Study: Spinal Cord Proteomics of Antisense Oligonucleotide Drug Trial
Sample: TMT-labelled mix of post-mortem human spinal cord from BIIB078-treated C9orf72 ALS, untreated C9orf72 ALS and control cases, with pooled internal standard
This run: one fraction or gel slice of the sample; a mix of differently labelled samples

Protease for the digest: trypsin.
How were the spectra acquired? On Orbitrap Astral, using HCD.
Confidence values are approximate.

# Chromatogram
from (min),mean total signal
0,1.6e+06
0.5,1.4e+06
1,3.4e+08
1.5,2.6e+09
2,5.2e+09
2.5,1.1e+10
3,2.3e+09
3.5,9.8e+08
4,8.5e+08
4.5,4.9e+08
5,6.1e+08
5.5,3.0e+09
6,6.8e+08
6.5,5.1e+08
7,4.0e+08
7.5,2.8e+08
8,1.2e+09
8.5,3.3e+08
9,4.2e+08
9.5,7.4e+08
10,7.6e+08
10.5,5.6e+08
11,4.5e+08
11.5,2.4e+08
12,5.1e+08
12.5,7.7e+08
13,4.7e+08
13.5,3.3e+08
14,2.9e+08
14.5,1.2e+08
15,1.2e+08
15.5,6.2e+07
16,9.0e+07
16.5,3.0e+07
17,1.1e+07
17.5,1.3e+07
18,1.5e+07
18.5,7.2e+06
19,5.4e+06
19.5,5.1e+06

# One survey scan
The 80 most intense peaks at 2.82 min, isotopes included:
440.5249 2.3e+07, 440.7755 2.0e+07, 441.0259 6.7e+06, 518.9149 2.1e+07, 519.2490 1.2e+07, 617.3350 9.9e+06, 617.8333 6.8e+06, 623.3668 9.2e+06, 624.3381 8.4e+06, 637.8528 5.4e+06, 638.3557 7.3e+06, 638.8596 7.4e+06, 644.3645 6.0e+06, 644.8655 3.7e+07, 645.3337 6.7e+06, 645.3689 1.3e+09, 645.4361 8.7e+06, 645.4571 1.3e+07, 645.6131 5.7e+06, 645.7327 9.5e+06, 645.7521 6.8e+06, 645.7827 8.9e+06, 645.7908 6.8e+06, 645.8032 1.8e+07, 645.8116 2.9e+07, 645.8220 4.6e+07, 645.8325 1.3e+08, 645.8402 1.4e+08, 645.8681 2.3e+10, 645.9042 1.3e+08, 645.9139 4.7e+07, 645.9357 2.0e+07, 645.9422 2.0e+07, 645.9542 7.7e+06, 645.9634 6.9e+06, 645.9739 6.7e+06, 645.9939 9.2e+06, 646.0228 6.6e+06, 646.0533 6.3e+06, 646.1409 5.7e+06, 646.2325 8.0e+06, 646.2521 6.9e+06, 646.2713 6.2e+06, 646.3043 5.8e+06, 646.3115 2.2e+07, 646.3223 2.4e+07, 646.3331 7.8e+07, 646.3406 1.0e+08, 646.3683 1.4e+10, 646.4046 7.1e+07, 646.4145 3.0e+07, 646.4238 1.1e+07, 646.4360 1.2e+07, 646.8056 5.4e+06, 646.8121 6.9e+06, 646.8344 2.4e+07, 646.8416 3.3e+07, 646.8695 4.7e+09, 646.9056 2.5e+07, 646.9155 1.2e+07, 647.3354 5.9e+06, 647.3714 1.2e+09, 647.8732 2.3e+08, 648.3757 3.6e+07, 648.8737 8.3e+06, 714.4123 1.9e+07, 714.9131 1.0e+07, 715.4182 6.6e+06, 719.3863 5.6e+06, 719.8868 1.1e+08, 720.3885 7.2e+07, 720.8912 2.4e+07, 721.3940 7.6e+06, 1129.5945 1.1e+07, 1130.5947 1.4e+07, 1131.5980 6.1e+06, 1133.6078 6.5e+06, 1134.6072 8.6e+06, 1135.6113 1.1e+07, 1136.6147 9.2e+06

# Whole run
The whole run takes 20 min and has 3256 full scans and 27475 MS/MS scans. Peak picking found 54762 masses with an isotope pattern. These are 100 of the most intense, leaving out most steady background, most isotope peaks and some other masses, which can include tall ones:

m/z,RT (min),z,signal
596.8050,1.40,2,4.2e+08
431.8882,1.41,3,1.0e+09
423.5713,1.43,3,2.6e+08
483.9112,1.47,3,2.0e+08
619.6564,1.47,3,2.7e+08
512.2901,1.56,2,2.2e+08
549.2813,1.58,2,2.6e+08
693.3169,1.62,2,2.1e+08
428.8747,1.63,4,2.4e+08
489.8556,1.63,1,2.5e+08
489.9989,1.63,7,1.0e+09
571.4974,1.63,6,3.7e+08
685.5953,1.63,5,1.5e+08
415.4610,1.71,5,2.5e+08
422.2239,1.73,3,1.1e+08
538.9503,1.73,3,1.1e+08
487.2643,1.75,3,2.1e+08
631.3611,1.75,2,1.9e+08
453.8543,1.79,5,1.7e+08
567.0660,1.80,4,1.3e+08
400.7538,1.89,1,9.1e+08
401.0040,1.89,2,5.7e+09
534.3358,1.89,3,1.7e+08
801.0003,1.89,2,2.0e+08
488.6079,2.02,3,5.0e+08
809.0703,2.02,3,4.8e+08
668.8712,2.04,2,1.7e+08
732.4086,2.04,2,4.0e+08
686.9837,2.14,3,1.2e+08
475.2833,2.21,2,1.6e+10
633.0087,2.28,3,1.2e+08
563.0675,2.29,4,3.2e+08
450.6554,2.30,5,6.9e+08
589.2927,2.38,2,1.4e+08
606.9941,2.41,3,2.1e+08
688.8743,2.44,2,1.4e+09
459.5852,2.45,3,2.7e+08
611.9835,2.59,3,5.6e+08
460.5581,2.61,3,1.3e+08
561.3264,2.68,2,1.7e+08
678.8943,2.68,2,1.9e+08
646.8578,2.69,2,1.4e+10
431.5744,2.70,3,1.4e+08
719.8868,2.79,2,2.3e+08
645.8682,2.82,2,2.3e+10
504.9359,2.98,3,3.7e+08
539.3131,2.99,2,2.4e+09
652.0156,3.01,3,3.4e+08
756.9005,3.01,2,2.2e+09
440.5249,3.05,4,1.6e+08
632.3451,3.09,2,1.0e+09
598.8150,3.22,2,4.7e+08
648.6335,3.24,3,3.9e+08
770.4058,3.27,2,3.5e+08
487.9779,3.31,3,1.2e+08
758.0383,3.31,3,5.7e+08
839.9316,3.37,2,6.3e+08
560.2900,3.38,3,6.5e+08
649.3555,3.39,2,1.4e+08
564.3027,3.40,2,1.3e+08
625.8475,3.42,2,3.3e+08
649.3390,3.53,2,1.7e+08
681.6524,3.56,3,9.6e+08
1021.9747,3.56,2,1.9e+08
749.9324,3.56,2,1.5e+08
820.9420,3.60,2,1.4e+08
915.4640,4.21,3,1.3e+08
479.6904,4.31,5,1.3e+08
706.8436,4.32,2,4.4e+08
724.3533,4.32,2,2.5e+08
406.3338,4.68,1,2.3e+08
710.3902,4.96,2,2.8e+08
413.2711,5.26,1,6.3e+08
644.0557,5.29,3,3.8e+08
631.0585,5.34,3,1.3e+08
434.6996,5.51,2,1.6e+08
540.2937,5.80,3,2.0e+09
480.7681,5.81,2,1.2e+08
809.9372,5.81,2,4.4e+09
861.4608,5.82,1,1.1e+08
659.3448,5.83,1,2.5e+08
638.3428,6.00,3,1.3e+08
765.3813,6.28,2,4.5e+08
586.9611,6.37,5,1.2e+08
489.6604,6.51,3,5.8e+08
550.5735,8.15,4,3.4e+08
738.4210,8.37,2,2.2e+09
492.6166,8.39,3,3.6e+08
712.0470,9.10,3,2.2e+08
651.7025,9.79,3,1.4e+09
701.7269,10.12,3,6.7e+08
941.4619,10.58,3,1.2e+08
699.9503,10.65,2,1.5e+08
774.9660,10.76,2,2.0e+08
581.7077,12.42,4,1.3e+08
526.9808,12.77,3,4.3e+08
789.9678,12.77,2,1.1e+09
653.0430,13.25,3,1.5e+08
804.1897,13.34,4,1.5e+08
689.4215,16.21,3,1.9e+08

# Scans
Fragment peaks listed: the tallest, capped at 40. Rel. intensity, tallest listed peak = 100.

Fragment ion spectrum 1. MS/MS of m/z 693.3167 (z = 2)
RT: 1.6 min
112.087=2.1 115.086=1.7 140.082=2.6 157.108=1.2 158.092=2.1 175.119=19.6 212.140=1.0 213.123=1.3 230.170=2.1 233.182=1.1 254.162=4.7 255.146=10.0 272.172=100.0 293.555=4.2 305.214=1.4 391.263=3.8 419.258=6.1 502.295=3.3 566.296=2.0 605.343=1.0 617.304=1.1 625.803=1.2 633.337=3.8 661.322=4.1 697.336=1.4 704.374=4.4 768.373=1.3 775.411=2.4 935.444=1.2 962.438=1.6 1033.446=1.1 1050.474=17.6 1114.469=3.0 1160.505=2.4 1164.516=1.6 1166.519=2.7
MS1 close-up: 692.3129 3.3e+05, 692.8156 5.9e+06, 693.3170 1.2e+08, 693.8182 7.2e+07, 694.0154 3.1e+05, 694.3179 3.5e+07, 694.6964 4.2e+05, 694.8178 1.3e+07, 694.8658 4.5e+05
Proposed peptide: (tmtpro)-NM(ox)MAAC(cam)DPR
Reliability: good, 95%
Close rivals: (tmtpro)-NMM(ox)AAC(cam)DPR, speculative, 5%
Source protein: Tubulin beta-4A chain (TUBB4A, P04350) (or a close relative)
Peaks accounted for, assuming the first: imm(R-NH3) at 112.087, y1-H2O at 157.108, y1-NH3 at 158.092, y1 at 175.119, y2-H2O at 254.162, y2-NH3 at 255.146, y2 at 272.172, cleaved tag at 305.214, a1 at 391.263, b1 at 419.258, b2-CH4SO at 502.295, b2 at 566.296, b3-CH4SO at 633.337, precursor-CH4SO++ at 661.322, b3 at 697.336, b4-CH4SO at 704.374, b4 at 768.373, b5-CH4SO at 775.411, b6-CH4SO at 935.444, b7-CH4SO at 1050.474, b7 at 1114.469

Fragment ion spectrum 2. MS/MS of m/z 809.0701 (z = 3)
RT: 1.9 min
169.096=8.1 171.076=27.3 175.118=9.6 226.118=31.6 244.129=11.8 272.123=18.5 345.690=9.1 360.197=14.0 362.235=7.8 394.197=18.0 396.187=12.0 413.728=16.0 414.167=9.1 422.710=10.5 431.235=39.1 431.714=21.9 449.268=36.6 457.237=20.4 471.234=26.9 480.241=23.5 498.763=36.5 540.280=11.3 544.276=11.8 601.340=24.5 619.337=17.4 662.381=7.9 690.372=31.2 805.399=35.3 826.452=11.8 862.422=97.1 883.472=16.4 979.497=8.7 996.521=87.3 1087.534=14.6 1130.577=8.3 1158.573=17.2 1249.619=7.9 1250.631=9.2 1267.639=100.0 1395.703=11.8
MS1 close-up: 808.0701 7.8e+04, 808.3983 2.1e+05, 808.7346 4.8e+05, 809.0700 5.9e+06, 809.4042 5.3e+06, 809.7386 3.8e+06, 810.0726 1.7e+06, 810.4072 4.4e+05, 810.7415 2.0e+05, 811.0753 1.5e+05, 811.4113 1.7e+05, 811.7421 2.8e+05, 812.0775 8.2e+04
Proposed peptide: (tmtpro)-GSP(ox)GADGPAGAP(ox)GTP(ox)GPQGIAGQR
Reliability: fair, 75%
Source protein: Collagen alpha-1(I) chain (COL1A1, P02452), if the peptide is right
Peaks accounted for: internal PA at 169.096, internal P(ox)G at 171.076, y1 at 175.118, internal PQ at 226.118, internal P(ox)GT at 272.123, y3 at 360.197, b1 at 362.235, internal P(ox)GPQ at 396.187, y8++ at 413.728, y4 at 431.235, b2 at 449.268, y10++ at 498.763, y11-H2O++ at 540.280, y6 at 601.340, b4 at 619.337, a5 at 662.381, b5 at 690.372, b6 at 805.399, y8 at 826.452, b7 at 862.422, y9 at 883.472, y10-NH3 at 979.497, y10 at 996.521, b10 at 1087.534, a11 at 1130.577, b11 at 1158.573, y13-H2O at 1249.619, y13-H2O M+1 at 1250.631, y13 at 1267.639, y15 at 1395.703

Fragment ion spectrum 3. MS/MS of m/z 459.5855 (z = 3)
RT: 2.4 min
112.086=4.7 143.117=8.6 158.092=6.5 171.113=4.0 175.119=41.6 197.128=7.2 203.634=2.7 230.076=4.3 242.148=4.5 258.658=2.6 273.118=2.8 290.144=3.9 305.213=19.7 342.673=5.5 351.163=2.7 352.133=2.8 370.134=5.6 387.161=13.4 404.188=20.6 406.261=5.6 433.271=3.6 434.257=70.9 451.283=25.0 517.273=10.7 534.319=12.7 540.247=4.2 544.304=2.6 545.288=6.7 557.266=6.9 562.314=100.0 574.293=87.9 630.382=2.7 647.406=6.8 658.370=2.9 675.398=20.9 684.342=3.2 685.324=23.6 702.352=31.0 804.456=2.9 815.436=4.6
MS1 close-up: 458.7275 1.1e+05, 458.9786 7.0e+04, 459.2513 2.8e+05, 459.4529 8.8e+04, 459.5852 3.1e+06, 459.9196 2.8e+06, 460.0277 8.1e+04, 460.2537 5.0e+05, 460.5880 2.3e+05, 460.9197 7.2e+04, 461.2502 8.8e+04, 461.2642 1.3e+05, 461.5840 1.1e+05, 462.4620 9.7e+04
Proposed peptide: (tmtpro)-EQLQGLNDR
Reliability: firm, 99%
Source protein: Neurofilament medium polypeptide (NEFM, P07197) (or a close relative)
Peaks accounted for: imm(R-NH3) at 112.086, internal GL-CO at 143.117, y1-NH3 at 158.092, internal GL at 171.113, y1 at 175.119, internal ND at 230.076, internal QL at 242.148, y2-NH3 at 273.118, y2 at 290.144, cleaved tag at 305.213, y6-H2O++ at 342.673, y3-NH3 at 387.161, y3 at 404.188, a1 at 406.261, b1 at 434.257, y4 at 517.273, a2 at 534.319, b2-H2O at 544.304, b2-NH3 at 545.288, y5-NH3 at 557.266, b2 at 562.314, y5 at 574.293, a3 at 647.406, b3-NH3 at 658.370, b3 at 675.398, y6-H2O at 684.342, y6-NH3 at 685.324, y6 at 702.352, y7 at 815.436

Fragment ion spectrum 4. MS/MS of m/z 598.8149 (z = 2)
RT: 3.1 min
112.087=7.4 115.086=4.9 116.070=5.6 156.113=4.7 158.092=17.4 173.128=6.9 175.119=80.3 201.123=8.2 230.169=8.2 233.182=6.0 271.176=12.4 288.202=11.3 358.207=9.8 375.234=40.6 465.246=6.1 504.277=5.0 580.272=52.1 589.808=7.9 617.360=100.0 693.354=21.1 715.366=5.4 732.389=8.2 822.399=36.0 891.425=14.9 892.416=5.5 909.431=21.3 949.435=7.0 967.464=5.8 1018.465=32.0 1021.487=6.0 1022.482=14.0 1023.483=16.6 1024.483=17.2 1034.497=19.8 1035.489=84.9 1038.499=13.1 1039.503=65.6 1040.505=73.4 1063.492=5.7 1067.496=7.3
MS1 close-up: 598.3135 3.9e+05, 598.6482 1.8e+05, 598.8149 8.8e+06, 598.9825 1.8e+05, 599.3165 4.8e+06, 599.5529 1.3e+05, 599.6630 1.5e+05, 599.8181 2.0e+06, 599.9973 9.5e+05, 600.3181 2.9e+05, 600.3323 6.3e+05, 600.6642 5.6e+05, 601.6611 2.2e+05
Proposed peptide: (tmtpro)-C(cam)DLESLR
Reliability: firm, 99%
Source protein: Glial fibrillary acidic protein (GFAP, P14136)
Peaks accounted for: imm(R-NH3) at 112.087, y1-NH3 at 158.092, internal SL-CO at 173.128, y1 at 175.119, internal SL at 201.123, y2-NH3 at 271.176, y2 at 288.202, y3-NH3 at 358.207, y3 at 375.234, b1 at 465.246, y4 at 504.277, b2 at 580.272, precursor-H2O++ at 589.808, y5 at 617.360, b3 at 693.354, y6-NH3 at 715.366, y6 at 732.389, b4 at 822.399, b5-H2O at 891.425, b5 at 909.431

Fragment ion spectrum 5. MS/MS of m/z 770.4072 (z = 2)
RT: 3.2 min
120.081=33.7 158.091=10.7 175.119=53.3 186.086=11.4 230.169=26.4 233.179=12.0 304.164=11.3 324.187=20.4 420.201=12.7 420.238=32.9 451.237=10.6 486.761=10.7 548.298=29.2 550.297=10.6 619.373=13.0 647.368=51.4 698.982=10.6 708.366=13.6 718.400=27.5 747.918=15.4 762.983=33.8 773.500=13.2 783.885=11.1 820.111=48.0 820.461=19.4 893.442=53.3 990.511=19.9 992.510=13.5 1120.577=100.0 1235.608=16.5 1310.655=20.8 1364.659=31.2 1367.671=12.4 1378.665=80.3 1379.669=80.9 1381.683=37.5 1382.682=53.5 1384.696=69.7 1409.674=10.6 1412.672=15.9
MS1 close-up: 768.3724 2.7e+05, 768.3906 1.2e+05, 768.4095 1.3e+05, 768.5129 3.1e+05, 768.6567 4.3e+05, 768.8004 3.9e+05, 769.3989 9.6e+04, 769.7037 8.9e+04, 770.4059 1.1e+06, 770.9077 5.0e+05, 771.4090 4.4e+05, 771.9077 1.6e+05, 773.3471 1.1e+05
Proposed peptide: (tmtpro)-DQVANSAFVER
Reliability: firm, 99%
Source protein: Heat shock protein HSP 90-alpha (HSP90AA1, P07900)
Peaks accounted for: imm(F) at 120.081, y1-NH3 at 158.091, y1 at 175.119, internal AN at 186.086, y2 at 304.164, b1 at 420.238, b2 at 548.298, y4 at 550.297, a3 at 619.373, b3 at 647.368, y6 at 708.366, b4 at 718.400, y8 at 893.442, b7 at 990.511, y9 at 992.510, y10 at 1120.577

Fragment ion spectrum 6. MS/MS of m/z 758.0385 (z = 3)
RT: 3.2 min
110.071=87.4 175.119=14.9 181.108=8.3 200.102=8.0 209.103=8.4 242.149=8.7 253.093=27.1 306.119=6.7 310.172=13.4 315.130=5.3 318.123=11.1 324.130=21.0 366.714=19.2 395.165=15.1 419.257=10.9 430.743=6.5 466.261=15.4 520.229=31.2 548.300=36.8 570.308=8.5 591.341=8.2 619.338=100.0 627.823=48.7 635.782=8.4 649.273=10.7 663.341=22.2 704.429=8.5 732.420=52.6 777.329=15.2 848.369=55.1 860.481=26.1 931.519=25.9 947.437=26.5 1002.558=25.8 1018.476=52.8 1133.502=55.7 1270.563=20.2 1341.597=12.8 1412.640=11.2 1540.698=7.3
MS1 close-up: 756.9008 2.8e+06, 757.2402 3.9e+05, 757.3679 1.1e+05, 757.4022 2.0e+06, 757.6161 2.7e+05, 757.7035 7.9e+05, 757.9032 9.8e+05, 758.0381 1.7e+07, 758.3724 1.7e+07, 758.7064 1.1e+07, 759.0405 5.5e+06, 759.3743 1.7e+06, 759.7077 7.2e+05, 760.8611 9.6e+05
Proposed peptide: (tmtpro)-NEAIQAAHDAVAQEGQC(cam)R
Reliability: firm, 99%
Source protein: Ubiquitin carboxyl-terminal hydrolase isozyme L1 (UCHL1, P09936)
Peaks accounted for: imm(H) at 110.071, y1 at 175.119, internal AH-CO at 181.108, internal QA at 200.102, internal AH at 209.103, internal IQ at 242.149, internal HD at 253.093, internal QEG at 315.130, y2-NH3 at 318.123, internal AHD at 324.130, internal AAHD at 395.165, b1 at 419.257, y4 at 520.229, b2 at 548.300, b8++ at 570.308, a3 at 591.341, b3 at 619.338, b9++ at 627.823, y11++ at 635.782, y5 at 649.273, b10++ at 663.341, a4 at 704.429, b4 at 732.420, y6 at 777.329, y7 at 848.369, b5 at 860.481, b6 at 931.519, y8 at 947.437, b7 at 1002.558, y9 at 1018.476, y10 at 1133.502, y11 at 1270.563, y12 at 1341.597, y13 at 1412.640, y14 at 1540.698

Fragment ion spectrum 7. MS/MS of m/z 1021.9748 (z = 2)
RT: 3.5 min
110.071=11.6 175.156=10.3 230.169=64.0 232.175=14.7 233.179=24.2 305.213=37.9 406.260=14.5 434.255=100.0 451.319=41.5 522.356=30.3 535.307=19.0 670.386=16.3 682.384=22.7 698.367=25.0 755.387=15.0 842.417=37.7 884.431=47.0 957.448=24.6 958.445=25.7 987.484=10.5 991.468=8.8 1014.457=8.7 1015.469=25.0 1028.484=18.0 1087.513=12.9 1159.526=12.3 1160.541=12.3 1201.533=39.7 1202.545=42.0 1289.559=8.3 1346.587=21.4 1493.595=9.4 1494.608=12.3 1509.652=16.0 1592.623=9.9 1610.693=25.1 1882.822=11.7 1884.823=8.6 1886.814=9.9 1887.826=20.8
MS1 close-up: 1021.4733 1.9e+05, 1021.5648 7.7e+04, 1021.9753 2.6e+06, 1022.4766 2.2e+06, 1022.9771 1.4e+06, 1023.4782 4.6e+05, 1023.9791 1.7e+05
Proposed peptide: (tmtpro)-ETYGEMADC(cam)C(cam)AK(tmtpro)
Reliability: firm, 99%
Source protein: Albumin (ALB, P02768)
Peaks accounted for: cleaved tag at 305.213, a1 at 406.260, b1 at 434.255, y1 at 451.319, y2 at 522.356, b2 at 535.307, y3 at 682.384, b3 at 698.367, b4 at 755.387, y4 at 842.417, b5 at 884.431, y5 at 957.448, y5 M+1 at 958.445, b6 at 1015.469, y6 at 1028.484, y7 at 1159.526, b8 at 1201.533, b8 M+1 at 1202.545, b11 at 1592.623

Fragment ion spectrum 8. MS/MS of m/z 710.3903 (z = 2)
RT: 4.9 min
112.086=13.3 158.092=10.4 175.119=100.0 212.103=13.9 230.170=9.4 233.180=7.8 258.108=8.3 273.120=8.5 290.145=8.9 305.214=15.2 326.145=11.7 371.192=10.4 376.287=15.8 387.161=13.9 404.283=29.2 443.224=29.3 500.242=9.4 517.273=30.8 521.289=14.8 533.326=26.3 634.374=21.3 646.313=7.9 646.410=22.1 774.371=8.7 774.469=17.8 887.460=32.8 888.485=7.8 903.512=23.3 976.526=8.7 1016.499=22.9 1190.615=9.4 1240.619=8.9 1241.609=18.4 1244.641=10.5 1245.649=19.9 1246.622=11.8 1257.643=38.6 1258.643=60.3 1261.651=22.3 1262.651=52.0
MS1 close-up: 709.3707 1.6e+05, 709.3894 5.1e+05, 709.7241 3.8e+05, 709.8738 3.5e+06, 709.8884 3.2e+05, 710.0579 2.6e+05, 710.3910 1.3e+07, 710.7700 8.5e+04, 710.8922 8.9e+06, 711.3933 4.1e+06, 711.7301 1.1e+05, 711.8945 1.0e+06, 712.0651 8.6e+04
Proposed peptide: (tmtpro)-VELQELNDR
Reliability: firm, 99%
Source protein: Vimentin (VIM, P08670) (or a close relative)
Peaks accounted for: imm(R-NH3) at 112.086, y1-NH3 at 158.092, y1 at 175.119, internal QE at 258.108, y2-NH3 at 273.120, y2 at 290.145, cleaved tag at 305.214, internal ELQ at 371.192, a1 at 376.287, y3-NH3 at 387.161, b1 at 404.283, y4-NH3 at 500.242, y4 at 517.273, b2 at 533.326, y5 at 646.313, b3 at 646.410, y6 at 774.371, b4 at 774.469, y7 at 887.460, b5 at 903.512, y8 at 1016.499
Probable co-eluting peptide: (tmtpro)-SELPSSAPGGGGV (2+), giving y6 at 443.224, b2 at 521.289, b3 at 634.374, b7 at 976.526, b11 at 1244.641

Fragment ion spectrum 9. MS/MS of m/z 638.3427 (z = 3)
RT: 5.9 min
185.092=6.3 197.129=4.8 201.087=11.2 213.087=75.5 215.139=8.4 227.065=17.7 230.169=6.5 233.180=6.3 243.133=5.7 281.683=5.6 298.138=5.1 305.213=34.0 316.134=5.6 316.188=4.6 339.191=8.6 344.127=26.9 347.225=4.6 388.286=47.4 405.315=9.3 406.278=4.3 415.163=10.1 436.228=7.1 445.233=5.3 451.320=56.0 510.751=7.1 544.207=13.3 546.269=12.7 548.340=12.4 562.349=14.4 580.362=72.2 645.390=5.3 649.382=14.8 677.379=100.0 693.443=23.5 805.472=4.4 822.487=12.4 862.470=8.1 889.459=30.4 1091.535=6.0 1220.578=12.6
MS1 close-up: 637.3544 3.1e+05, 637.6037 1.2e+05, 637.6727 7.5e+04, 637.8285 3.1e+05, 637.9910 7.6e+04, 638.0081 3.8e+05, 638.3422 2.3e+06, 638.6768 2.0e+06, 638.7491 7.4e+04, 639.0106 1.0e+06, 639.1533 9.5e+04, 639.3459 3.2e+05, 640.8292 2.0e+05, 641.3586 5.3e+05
Proposed peptide: (ac)-SDK(tmtpro)PDMAEIEK(tmtpro)
Reliability: firm, 99%
Source protein: Thymosin beta-4 (TMSB4X, P62328)
Peaks accounted for: internal PD-CO at 185.092, internal AE at 201.087, internal PD at 213.087, internal EI-CO at 215.139, b2-H2O at 227.065, internal EI at 243.133, y2-H2O++ at 281.683, cleaved tag at 305.213, b3++ at 339.191, internal PDM at 344.127, y3++ at 347.225, internal PDMA at 415.163, b5-H2O++ at 436.228, b5++ at 445.233, y1 at 451.320, b6++ at 510.751, internal PDMAE at 544.207, b7++ at 546.269, y2-H2O at 562.349, y2 at 580.362, internal DK(tmtpro)P at 645.390, a3 at 649.382, b3 at 677.379, y3 at 693.443, y4-NH3 at 805.472, y4 at 822.487, b5 at 889.459, b7 at 1091.535, b8 at 1220.578

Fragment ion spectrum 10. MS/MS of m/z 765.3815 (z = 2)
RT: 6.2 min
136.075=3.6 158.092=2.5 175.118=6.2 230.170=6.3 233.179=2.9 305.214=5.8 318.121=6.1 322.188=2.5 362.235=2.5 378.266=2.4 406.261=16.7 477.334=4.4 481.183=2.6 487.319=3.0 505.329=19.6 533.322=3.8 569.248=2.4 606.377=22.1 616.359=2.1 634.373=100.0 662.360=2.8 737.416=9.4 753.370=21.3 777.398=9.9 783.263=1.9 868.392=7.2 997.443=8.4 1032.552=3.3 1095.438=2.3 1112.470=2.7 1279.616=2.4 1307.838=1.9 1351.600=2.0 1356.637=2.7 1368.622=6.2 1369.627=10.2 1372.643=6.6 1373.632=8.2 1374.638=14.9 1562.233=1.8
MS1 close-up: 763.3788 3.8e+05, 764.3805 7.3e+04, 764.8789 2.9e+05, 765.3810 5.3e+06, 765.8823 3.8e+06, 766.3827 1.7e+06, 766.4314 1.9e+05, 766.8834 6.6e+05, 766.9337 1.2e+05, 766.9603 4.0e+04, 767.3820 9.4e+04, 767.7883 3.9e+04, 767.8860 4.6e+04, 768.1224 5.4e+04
Proposed peptide: (tmtpro)-LDEDLAAYC(cam)R
Reliability: firm, 99%
Source protein: 2',3'-cyclic-nucleotide 3'-phosphodiesterase (CNP, P09543)
Peaks accounted for: imm(Y) at 136.075, y1-NH3 at 158.092, y1 at 175.118, cleaved tag at 305.214, y2-NH3 at 318.121, y3-NH3 at 481.183, a2 at 505.329, b2 at 533.322, y4 at 569.248, a3 at 634.373, b3 at 662.360, y6 at 753.370, b4 at 777.398, y7 at 868.392, y8 at 997.443, b7 at 1032.552, y9-NH3 at 1095.438, y9 at 1112.470

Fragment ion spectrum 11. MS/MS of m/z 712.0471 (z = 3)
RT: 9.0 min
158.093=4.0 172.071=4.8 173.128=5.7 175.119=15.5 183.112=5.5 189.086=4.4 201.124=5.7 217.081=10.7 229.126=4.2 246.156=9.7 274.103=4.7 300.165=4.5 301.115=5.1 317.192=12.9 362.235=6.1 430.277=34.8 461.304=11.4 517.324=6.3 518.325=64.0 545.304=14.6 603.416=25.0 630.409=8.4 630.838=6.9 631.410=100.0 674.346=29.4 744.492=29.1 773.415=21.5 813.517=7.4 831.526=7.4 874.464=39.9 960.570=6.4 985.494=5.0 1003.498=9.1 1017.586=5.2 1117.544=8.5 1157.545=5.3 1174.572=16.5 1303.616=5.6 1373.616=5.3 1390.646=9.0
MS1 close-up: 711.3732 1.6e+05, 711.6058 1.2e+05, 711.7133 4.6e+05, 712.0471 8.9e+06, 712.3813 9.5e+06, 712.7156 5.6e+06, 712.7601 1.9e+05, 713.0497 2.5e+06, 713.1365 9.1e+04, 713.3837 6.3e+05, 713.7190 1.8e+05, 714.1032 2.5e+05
Proposed peptide: (tmtpro)-GVGIISEGNETVEDIAAR
Reliability: firm, 99%
Source protein: Sodium/potassium-transporting ATPase subunit alpha-3 (ATP1A3, P13637) (or a close relative)
Peaks accounted for: y1-NH3 at 158.093, internal GN at 172.071, internal IS-CO at 173.128, y1 at 175.119, internal IS-H2O at 183.112, internal SE-CO at 189.086, internal IS at 201.124, internal SE at 217.081, y2 at 246.156, internal SEG at 274.103, y3-NH3 at 300.165, internal EGN at 301.115, y3 at 317.192, b1 at 362.235, y4 at 430.277, b2 at 461.304, b3 at 518.325, y5 at 545.304, a4 at 603.416, b4 at 631.410, y6 at 674.346, b5 at 744.492, y7 at 773.415, b6-H2O at 813.517, b6 at 831.526, y8 at 874.464, b7 at 960.570, y9-H2O at 985.494, y9 at 1003.498, b8 at 1017.586, y10 at 1117.544, y11-NH3 at 1157.545, y11 at 1174.572, y12 at 1303.616, y13-NH3 at 1373.616, y13 at 1390.646

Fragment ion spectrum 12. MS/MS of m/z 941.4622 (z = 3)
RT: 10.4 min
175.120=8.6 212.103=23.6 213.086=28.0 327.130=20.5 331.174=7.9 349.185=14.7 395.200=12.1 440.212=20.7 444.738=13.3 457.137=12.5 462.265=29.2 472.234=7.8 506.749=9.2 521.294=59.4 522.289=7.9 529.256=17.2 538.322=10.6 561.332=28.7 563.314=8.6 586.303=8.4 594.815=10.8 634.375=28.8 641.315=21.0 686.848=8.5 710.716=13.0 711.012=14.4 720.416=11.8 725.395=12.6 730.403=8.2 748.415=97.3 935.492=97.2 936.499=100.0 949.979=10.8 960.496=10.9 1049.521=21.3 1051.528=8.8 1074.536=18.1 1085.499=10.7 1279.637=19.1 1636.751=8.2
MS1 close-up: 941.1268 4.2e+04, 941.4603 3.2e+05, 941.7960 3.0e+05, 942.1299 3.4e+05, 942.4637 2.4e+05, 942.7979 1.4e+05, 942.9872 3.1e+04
Proposed peptide: (tmtpro)-TDLNPDNLQGGDDLDPNYVLSSR
Reliability: good, 90%
Source protein: Creatine kinase B-type (CKB, P12277)
Peaks accounted for: y1 at 175.120, internal NP at 212.103, internal PD at 213.086, internal NPD at 327.130, y3-H2O at 331.174, y3 at 349.185, internal DLNP at 440.212, y4 at 462.265, b2 at 521.294, y5 at 561.332, b3 at 634.375, a4 at 720.416, b4-H2O at 730.403, b4 at 748.415, y8 at 935.492, y8 M+1 at 936.499, b6 at 960.496, b7 at 1074.536

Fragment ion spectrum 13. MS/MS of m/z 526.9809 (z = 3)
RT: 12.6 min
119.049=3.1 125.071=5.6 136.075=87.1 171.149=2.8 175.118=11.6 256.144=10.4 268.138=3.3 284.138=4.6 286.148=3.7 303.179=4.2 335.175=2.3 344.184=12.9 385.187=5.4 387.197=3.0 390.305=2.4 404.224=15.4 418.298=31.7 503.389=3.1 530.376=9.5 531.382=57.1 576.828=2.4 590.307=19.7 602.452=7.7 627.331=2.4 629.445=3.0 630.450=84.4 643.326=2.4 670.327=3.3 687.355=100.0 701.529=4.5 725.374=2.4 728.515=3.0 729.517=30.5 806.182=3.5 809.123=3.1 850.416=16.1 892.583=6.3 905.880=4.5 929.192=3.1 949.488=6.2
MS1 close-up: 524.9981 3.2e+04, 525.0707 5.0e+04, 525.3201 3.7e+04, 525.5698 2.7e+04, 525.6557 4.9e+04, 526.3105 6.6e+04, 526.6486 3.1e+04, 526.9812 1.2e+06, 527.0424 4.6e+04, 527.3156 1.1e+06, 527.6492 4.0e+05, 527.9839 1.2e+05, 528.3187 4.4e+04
Proposed peptide: (tmtpro)-LLVVYPWTQR
Reliability: firm, 99%
Source protein: Hemoglobin subunit beta (HBB, P68871) (or a close relative)
Peaks accounted for: imm(Y) at 136.075, y1 at 175.118, internal PW-CO at 256.144, internal PW at 284.138, y2-NH3 at 286.148, y2 at 303.179, y5-H2O++ at 335.175, y5++ at 344.184, internal PWT at 385.187, y3-NH3 at 387.197, a1 at 390.305, y3 at 404.224, b1 at 418.298, a2 at 503.389, b2 at 531.382, y4 at 590.307, a3 at 602.452, b3 at 630.450, y5-NH3 at 670.327, y5 at 687.355, b4 at 729.517, y6 at 850.416, b5 at 892.583, y7 at 949.488

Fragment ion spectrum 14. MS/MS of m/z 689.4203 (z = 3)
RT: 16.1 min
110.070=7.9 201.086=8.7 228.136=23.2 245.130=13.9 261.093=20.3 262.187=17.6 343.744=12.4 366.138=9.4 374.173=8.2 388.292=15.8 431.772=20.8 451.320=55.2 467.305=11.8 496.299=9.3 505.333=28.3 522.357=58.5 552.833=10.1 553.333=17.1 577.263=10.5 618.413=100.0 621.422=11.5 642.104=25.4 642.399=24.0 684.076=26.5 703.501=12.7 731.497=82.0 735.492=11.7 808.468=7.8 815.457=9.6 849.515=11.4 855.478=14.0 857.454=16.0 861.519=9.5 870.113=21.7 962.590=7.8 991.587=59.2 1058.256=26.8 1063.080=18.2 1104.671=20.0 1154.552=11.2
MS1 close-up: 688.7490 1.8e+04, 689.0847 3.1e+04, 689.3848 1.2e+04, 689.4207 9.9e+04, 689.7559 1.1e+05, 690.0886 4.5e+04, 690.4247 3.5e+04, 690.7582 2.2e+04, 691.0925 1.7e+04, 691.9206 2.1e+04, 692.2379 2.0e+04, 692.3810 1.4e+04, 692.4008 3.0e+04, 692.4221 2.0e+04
Proposed peptide: (tmtpro)-TVLIMELINNVAK(tmtpro)
Reliability: firm, 99%
Source protein: ATP synthase F(1) complex subunit beta, mitochondrial (ATP5F1B, P06576)
Peaks accounted for: internal IN at 228.136, internal IM at 245.130, internal ME at 261.093, internal IME at 374.173, y1 at 451.320, b2 at 505.333, y2 at 522.357, b3 at 618.413, y3 at 621.422, a4 at 703.501, b4 at 731.497, y5 at 849.515, y6 at 962.590, b6 at 991.587, b7 at 1104.671

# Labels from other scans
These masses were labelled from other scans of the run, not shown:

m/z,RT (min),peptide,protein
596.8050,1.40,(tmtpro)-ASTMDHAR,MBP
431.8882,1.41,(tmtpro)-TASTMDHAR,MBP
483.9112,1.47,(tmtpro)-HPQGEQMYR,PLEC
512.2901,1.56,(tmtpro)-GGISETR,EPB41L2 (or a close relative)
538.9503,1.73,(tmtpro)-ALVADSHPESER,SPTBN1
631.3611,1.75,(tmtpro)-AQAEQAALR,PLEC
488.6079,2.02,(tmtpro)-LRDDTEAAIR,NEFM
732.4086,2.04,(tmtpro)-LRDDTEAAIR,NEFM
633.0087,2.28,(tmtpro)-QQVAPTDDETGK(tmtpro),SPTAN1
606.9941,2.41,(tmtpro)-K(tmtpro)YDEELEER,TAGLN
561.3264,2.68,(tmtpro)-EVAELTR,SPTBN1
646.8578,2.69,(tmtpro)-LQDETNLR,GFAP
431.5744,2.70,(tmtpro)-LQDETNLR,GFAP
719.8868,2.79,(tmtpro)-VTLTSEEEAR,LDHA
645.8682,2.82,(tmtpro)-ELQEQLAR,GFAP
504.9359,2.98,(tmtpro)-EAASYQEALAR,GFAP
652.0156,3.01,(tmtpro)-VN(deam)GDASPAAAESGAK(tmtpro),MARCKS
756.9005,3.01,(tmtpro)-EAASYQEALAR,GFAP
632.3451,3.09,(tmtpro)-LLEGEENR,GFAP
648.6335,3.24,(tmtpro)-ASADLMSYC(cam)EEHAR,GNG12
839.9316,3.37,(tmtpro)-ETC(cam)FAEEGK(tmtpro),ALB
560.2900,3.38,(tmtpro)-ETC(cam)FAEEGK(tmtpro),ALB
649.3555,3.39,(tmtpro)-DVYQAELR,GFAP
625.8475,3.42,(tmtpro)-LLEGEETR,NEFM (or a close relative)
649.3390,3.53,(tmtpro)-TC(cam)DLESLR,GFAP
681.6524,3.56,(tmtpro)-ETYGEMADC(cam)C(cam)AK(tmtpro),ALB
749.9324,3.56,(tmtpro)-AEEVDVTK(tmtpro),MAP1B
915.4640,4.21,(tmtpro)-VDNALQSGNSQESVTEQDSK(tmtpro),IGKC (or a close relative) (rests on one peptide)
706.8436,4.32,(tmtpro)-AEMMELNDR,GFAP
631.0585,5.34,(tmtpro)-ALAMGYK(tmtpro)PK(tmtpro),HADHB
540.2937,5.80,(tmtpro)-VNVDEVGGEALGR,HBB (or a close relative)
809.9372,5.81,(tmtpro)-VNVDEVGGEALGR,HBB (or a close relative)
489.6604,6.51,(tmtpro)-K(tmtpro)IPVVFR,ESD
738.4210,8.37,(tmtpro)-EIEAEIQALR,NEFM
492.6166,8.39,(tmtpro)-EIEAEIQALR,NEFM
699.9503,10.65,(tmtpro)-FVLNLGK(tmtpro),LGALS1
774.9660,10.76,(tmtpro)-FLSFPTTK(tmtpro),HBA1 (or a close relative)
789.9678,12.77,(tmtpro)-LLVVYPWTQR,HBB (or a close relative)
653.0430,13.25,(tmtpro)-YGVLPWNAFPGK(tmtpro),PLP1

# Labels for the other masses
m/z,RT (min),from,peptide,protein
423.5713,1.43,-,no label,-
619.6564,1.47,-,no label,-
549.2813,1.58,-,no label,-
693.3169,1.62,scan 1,(tmtpro)-NM(ox)MAAC(cam)DPR (site uncertain),TUBB4A (or a close relative)
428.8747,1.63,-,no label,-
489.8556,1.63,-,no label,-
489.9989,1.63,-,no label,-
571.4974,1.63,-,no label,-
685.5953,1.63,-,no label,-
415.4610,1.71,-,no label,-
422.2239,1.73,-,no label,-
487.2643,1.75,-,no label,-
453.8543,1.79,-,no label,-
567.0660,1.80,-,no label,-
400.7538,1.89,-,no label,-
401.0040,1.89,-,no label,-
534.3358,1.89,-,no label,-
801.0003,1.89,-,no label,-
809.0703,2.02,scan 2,(tmtpro)-GSP(ox)GADGPAGAP(ox)GTP(ox)GPQGIAGQR (uncertain),"COL1A1, if the peptide is right"
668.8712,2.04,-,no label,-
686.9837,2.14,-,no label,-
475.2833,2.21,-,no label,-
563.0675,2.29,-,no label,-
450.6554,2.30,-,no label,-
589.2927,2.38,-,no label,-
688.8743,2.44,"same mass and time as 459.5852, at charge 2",(tmtpro)-EQLQGLNDR,NEFM (or a close relative)
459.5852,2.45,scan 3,(tmtpro)-EQLQGLNDR,NEFM (or a close relative)
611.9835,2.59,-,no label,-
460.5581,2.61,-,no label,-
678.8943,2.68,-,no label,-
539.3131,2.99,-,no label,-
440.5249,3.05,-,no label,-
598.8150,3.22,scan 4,(tmtpro)-C(cam)DLESLR,GFAP
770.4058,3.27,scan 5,(tmtpro)-DQVANSAFVER,HSP90AA1
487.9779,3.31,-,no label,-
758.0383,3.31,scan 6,(tmtpro)-NEAIQAAHDAVAQEGQC(cam)R,UCHL1
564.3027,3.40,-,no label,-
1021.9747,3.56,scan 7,(tmtpro)-ETYGEMADC(cam)C(cam)AK(tmtpro),ALB
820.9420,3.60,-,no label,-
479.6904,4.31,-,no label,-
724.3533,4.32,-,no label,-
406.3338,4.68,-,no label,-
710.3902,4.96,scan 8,(tmtpro)-VELQELNDR,VIM (or a close relative)
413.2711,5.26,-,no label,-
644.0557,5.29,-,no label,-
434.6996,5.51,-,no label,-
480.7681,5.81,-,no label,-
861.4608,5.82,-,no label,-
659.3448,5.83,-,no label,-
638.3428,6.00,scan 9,(ac)-SDK(tmtpro)PDMAEIEK(tmtpro),TMSB4X
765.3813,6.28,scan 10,(tmtpro)-LDEDLAAYC(cam)R,CNP
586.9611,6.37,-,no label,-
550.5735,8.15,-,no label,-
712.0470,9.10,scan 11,(tmtpro)-GVGIISEGNETVEDIAAR,ATP1A3 (or a close relative)
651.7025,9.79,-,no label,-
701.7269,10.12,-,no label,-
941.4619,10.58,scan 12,(tmtpro)-TDLNPDNLQGGDDLDPNYVLSSR,CKB
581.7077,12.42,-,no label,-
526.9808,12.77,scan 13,(tmtpro)-LLVVYPWTQR,HBB (or a close relative)
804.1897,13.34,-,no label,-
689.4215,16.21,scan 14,(tmtpro)-TVLIMELINNVAK(tmtpro),ATP5F1B

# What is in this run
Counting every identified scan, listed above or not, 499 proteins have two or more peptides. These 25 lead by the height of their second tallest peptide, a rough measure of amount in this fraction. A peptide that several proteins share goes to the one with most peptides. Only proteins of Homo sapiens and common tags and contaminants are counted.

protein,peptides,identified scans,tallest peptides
"Glial fibrillary acidic protein (GFAP, P14136)",53,112,2.3e+10 2.2e+09 1.0e+09
"Hemoglobin subunit beta (HBB, P68871)",15,50,4.4e+09 1.1e+09 3.8e+07
"Albumin (ALB, P02768)",16,32,9.6e+08 6.3e+08 2.8e+07
"Neurofilament medium polypeptide (NEFM, P07197)",14,29,2.2e+09 5.0e+08 3.3e+08
"Myelin basic protein (MBP, P02686)",7,14,1.0e+09 4.2e+08 1.1e+07
"Plectin (PLEC, Q15149)",24,38,2.0e+08 1.9e+08 7.5e+07
"Spectrin beta chain, non-erythrocytic 1 (SPTBN1, Q01082)",18,22,1.7e+08 1.1e+08 3.6e+07
"Prelamin-A/C (LMNA, P02545)",3,5,1.1e+08 7.4e+07 1.5e+05
"Vimentin (VIM, P08670)",13,18,2.8e+08 7.0e+07 5.9e+07
"Septin-7 (SEPTIN7, Q16181)",3,7,1.0e+08 6.7e+07 1.7e+06
"Tubulin beta-4A chain (TUBB4A, P04350)",14,30,2.1e+08 6.3e+07 2.3e+07
"Collagen alpha-1(I) chain (COL1A1, P02452)",6,8,4.8e+08 5.8e+07 6.6e+06
"Actin, cytoplasmic 2 (ACTG1, P63261)",7,25,6.1e+09 4.7e+07 2.9e+07
"Protein disulfide-isomerase A3 (PDIA3, P30101)",3,8,6.5e+07 3.9e+07 2.7e+05
"Band 4.1-like protein 2 (EPB41L2, O43491)",6,11,2.2e+08 3.7e+07 3.2e+07
"Transgelin (TAGLN, Q01995)",2,4,2.1e+08 3.7e+07
"Spectrin alpha chain, non-erythrocytic 1 (SPTAN1, Q13813)",20,33,1.2e+08 3.3e+07 2.7e+07
"Ubiquitin carboxyl-terminal hydrolase isozyme L1 (UCHL1, P09936)",7,15,5.7e+08 3.3e+07 1.2e+07
"Hemoglobin subunit alpha (HBA1, P69905)",9,16,2.0e+08 3.0e+07 2.0e+06
"Thymosin beta-4 (TMSB4X, P62328)",2,7,1.3e+08 3.0e+07
"Sodium/potassium-transporting ATPase subunit alpha-3 (ATP1A3, P13637)",4,10,2.2e+08 2.7e+07 2.1e+07
"ADP/ATP translocase 2 (SLC25A5, P05141) (or a close relative)",2,8,3.3e+08 2.0e+07
"Filamin-C (FLNC, Q14315)",7,10,2.1e+07 1.7e+07 4.9e+06
"Ezrin (EZR, P15311)",4,8,4.6e+07 1.7e+07 9.4e+06
"Neuroblast differentiation-associated protein AHNAK (AHNAK, Q09666)",9,13,3.3e+07 1.6e+07 4.1e+06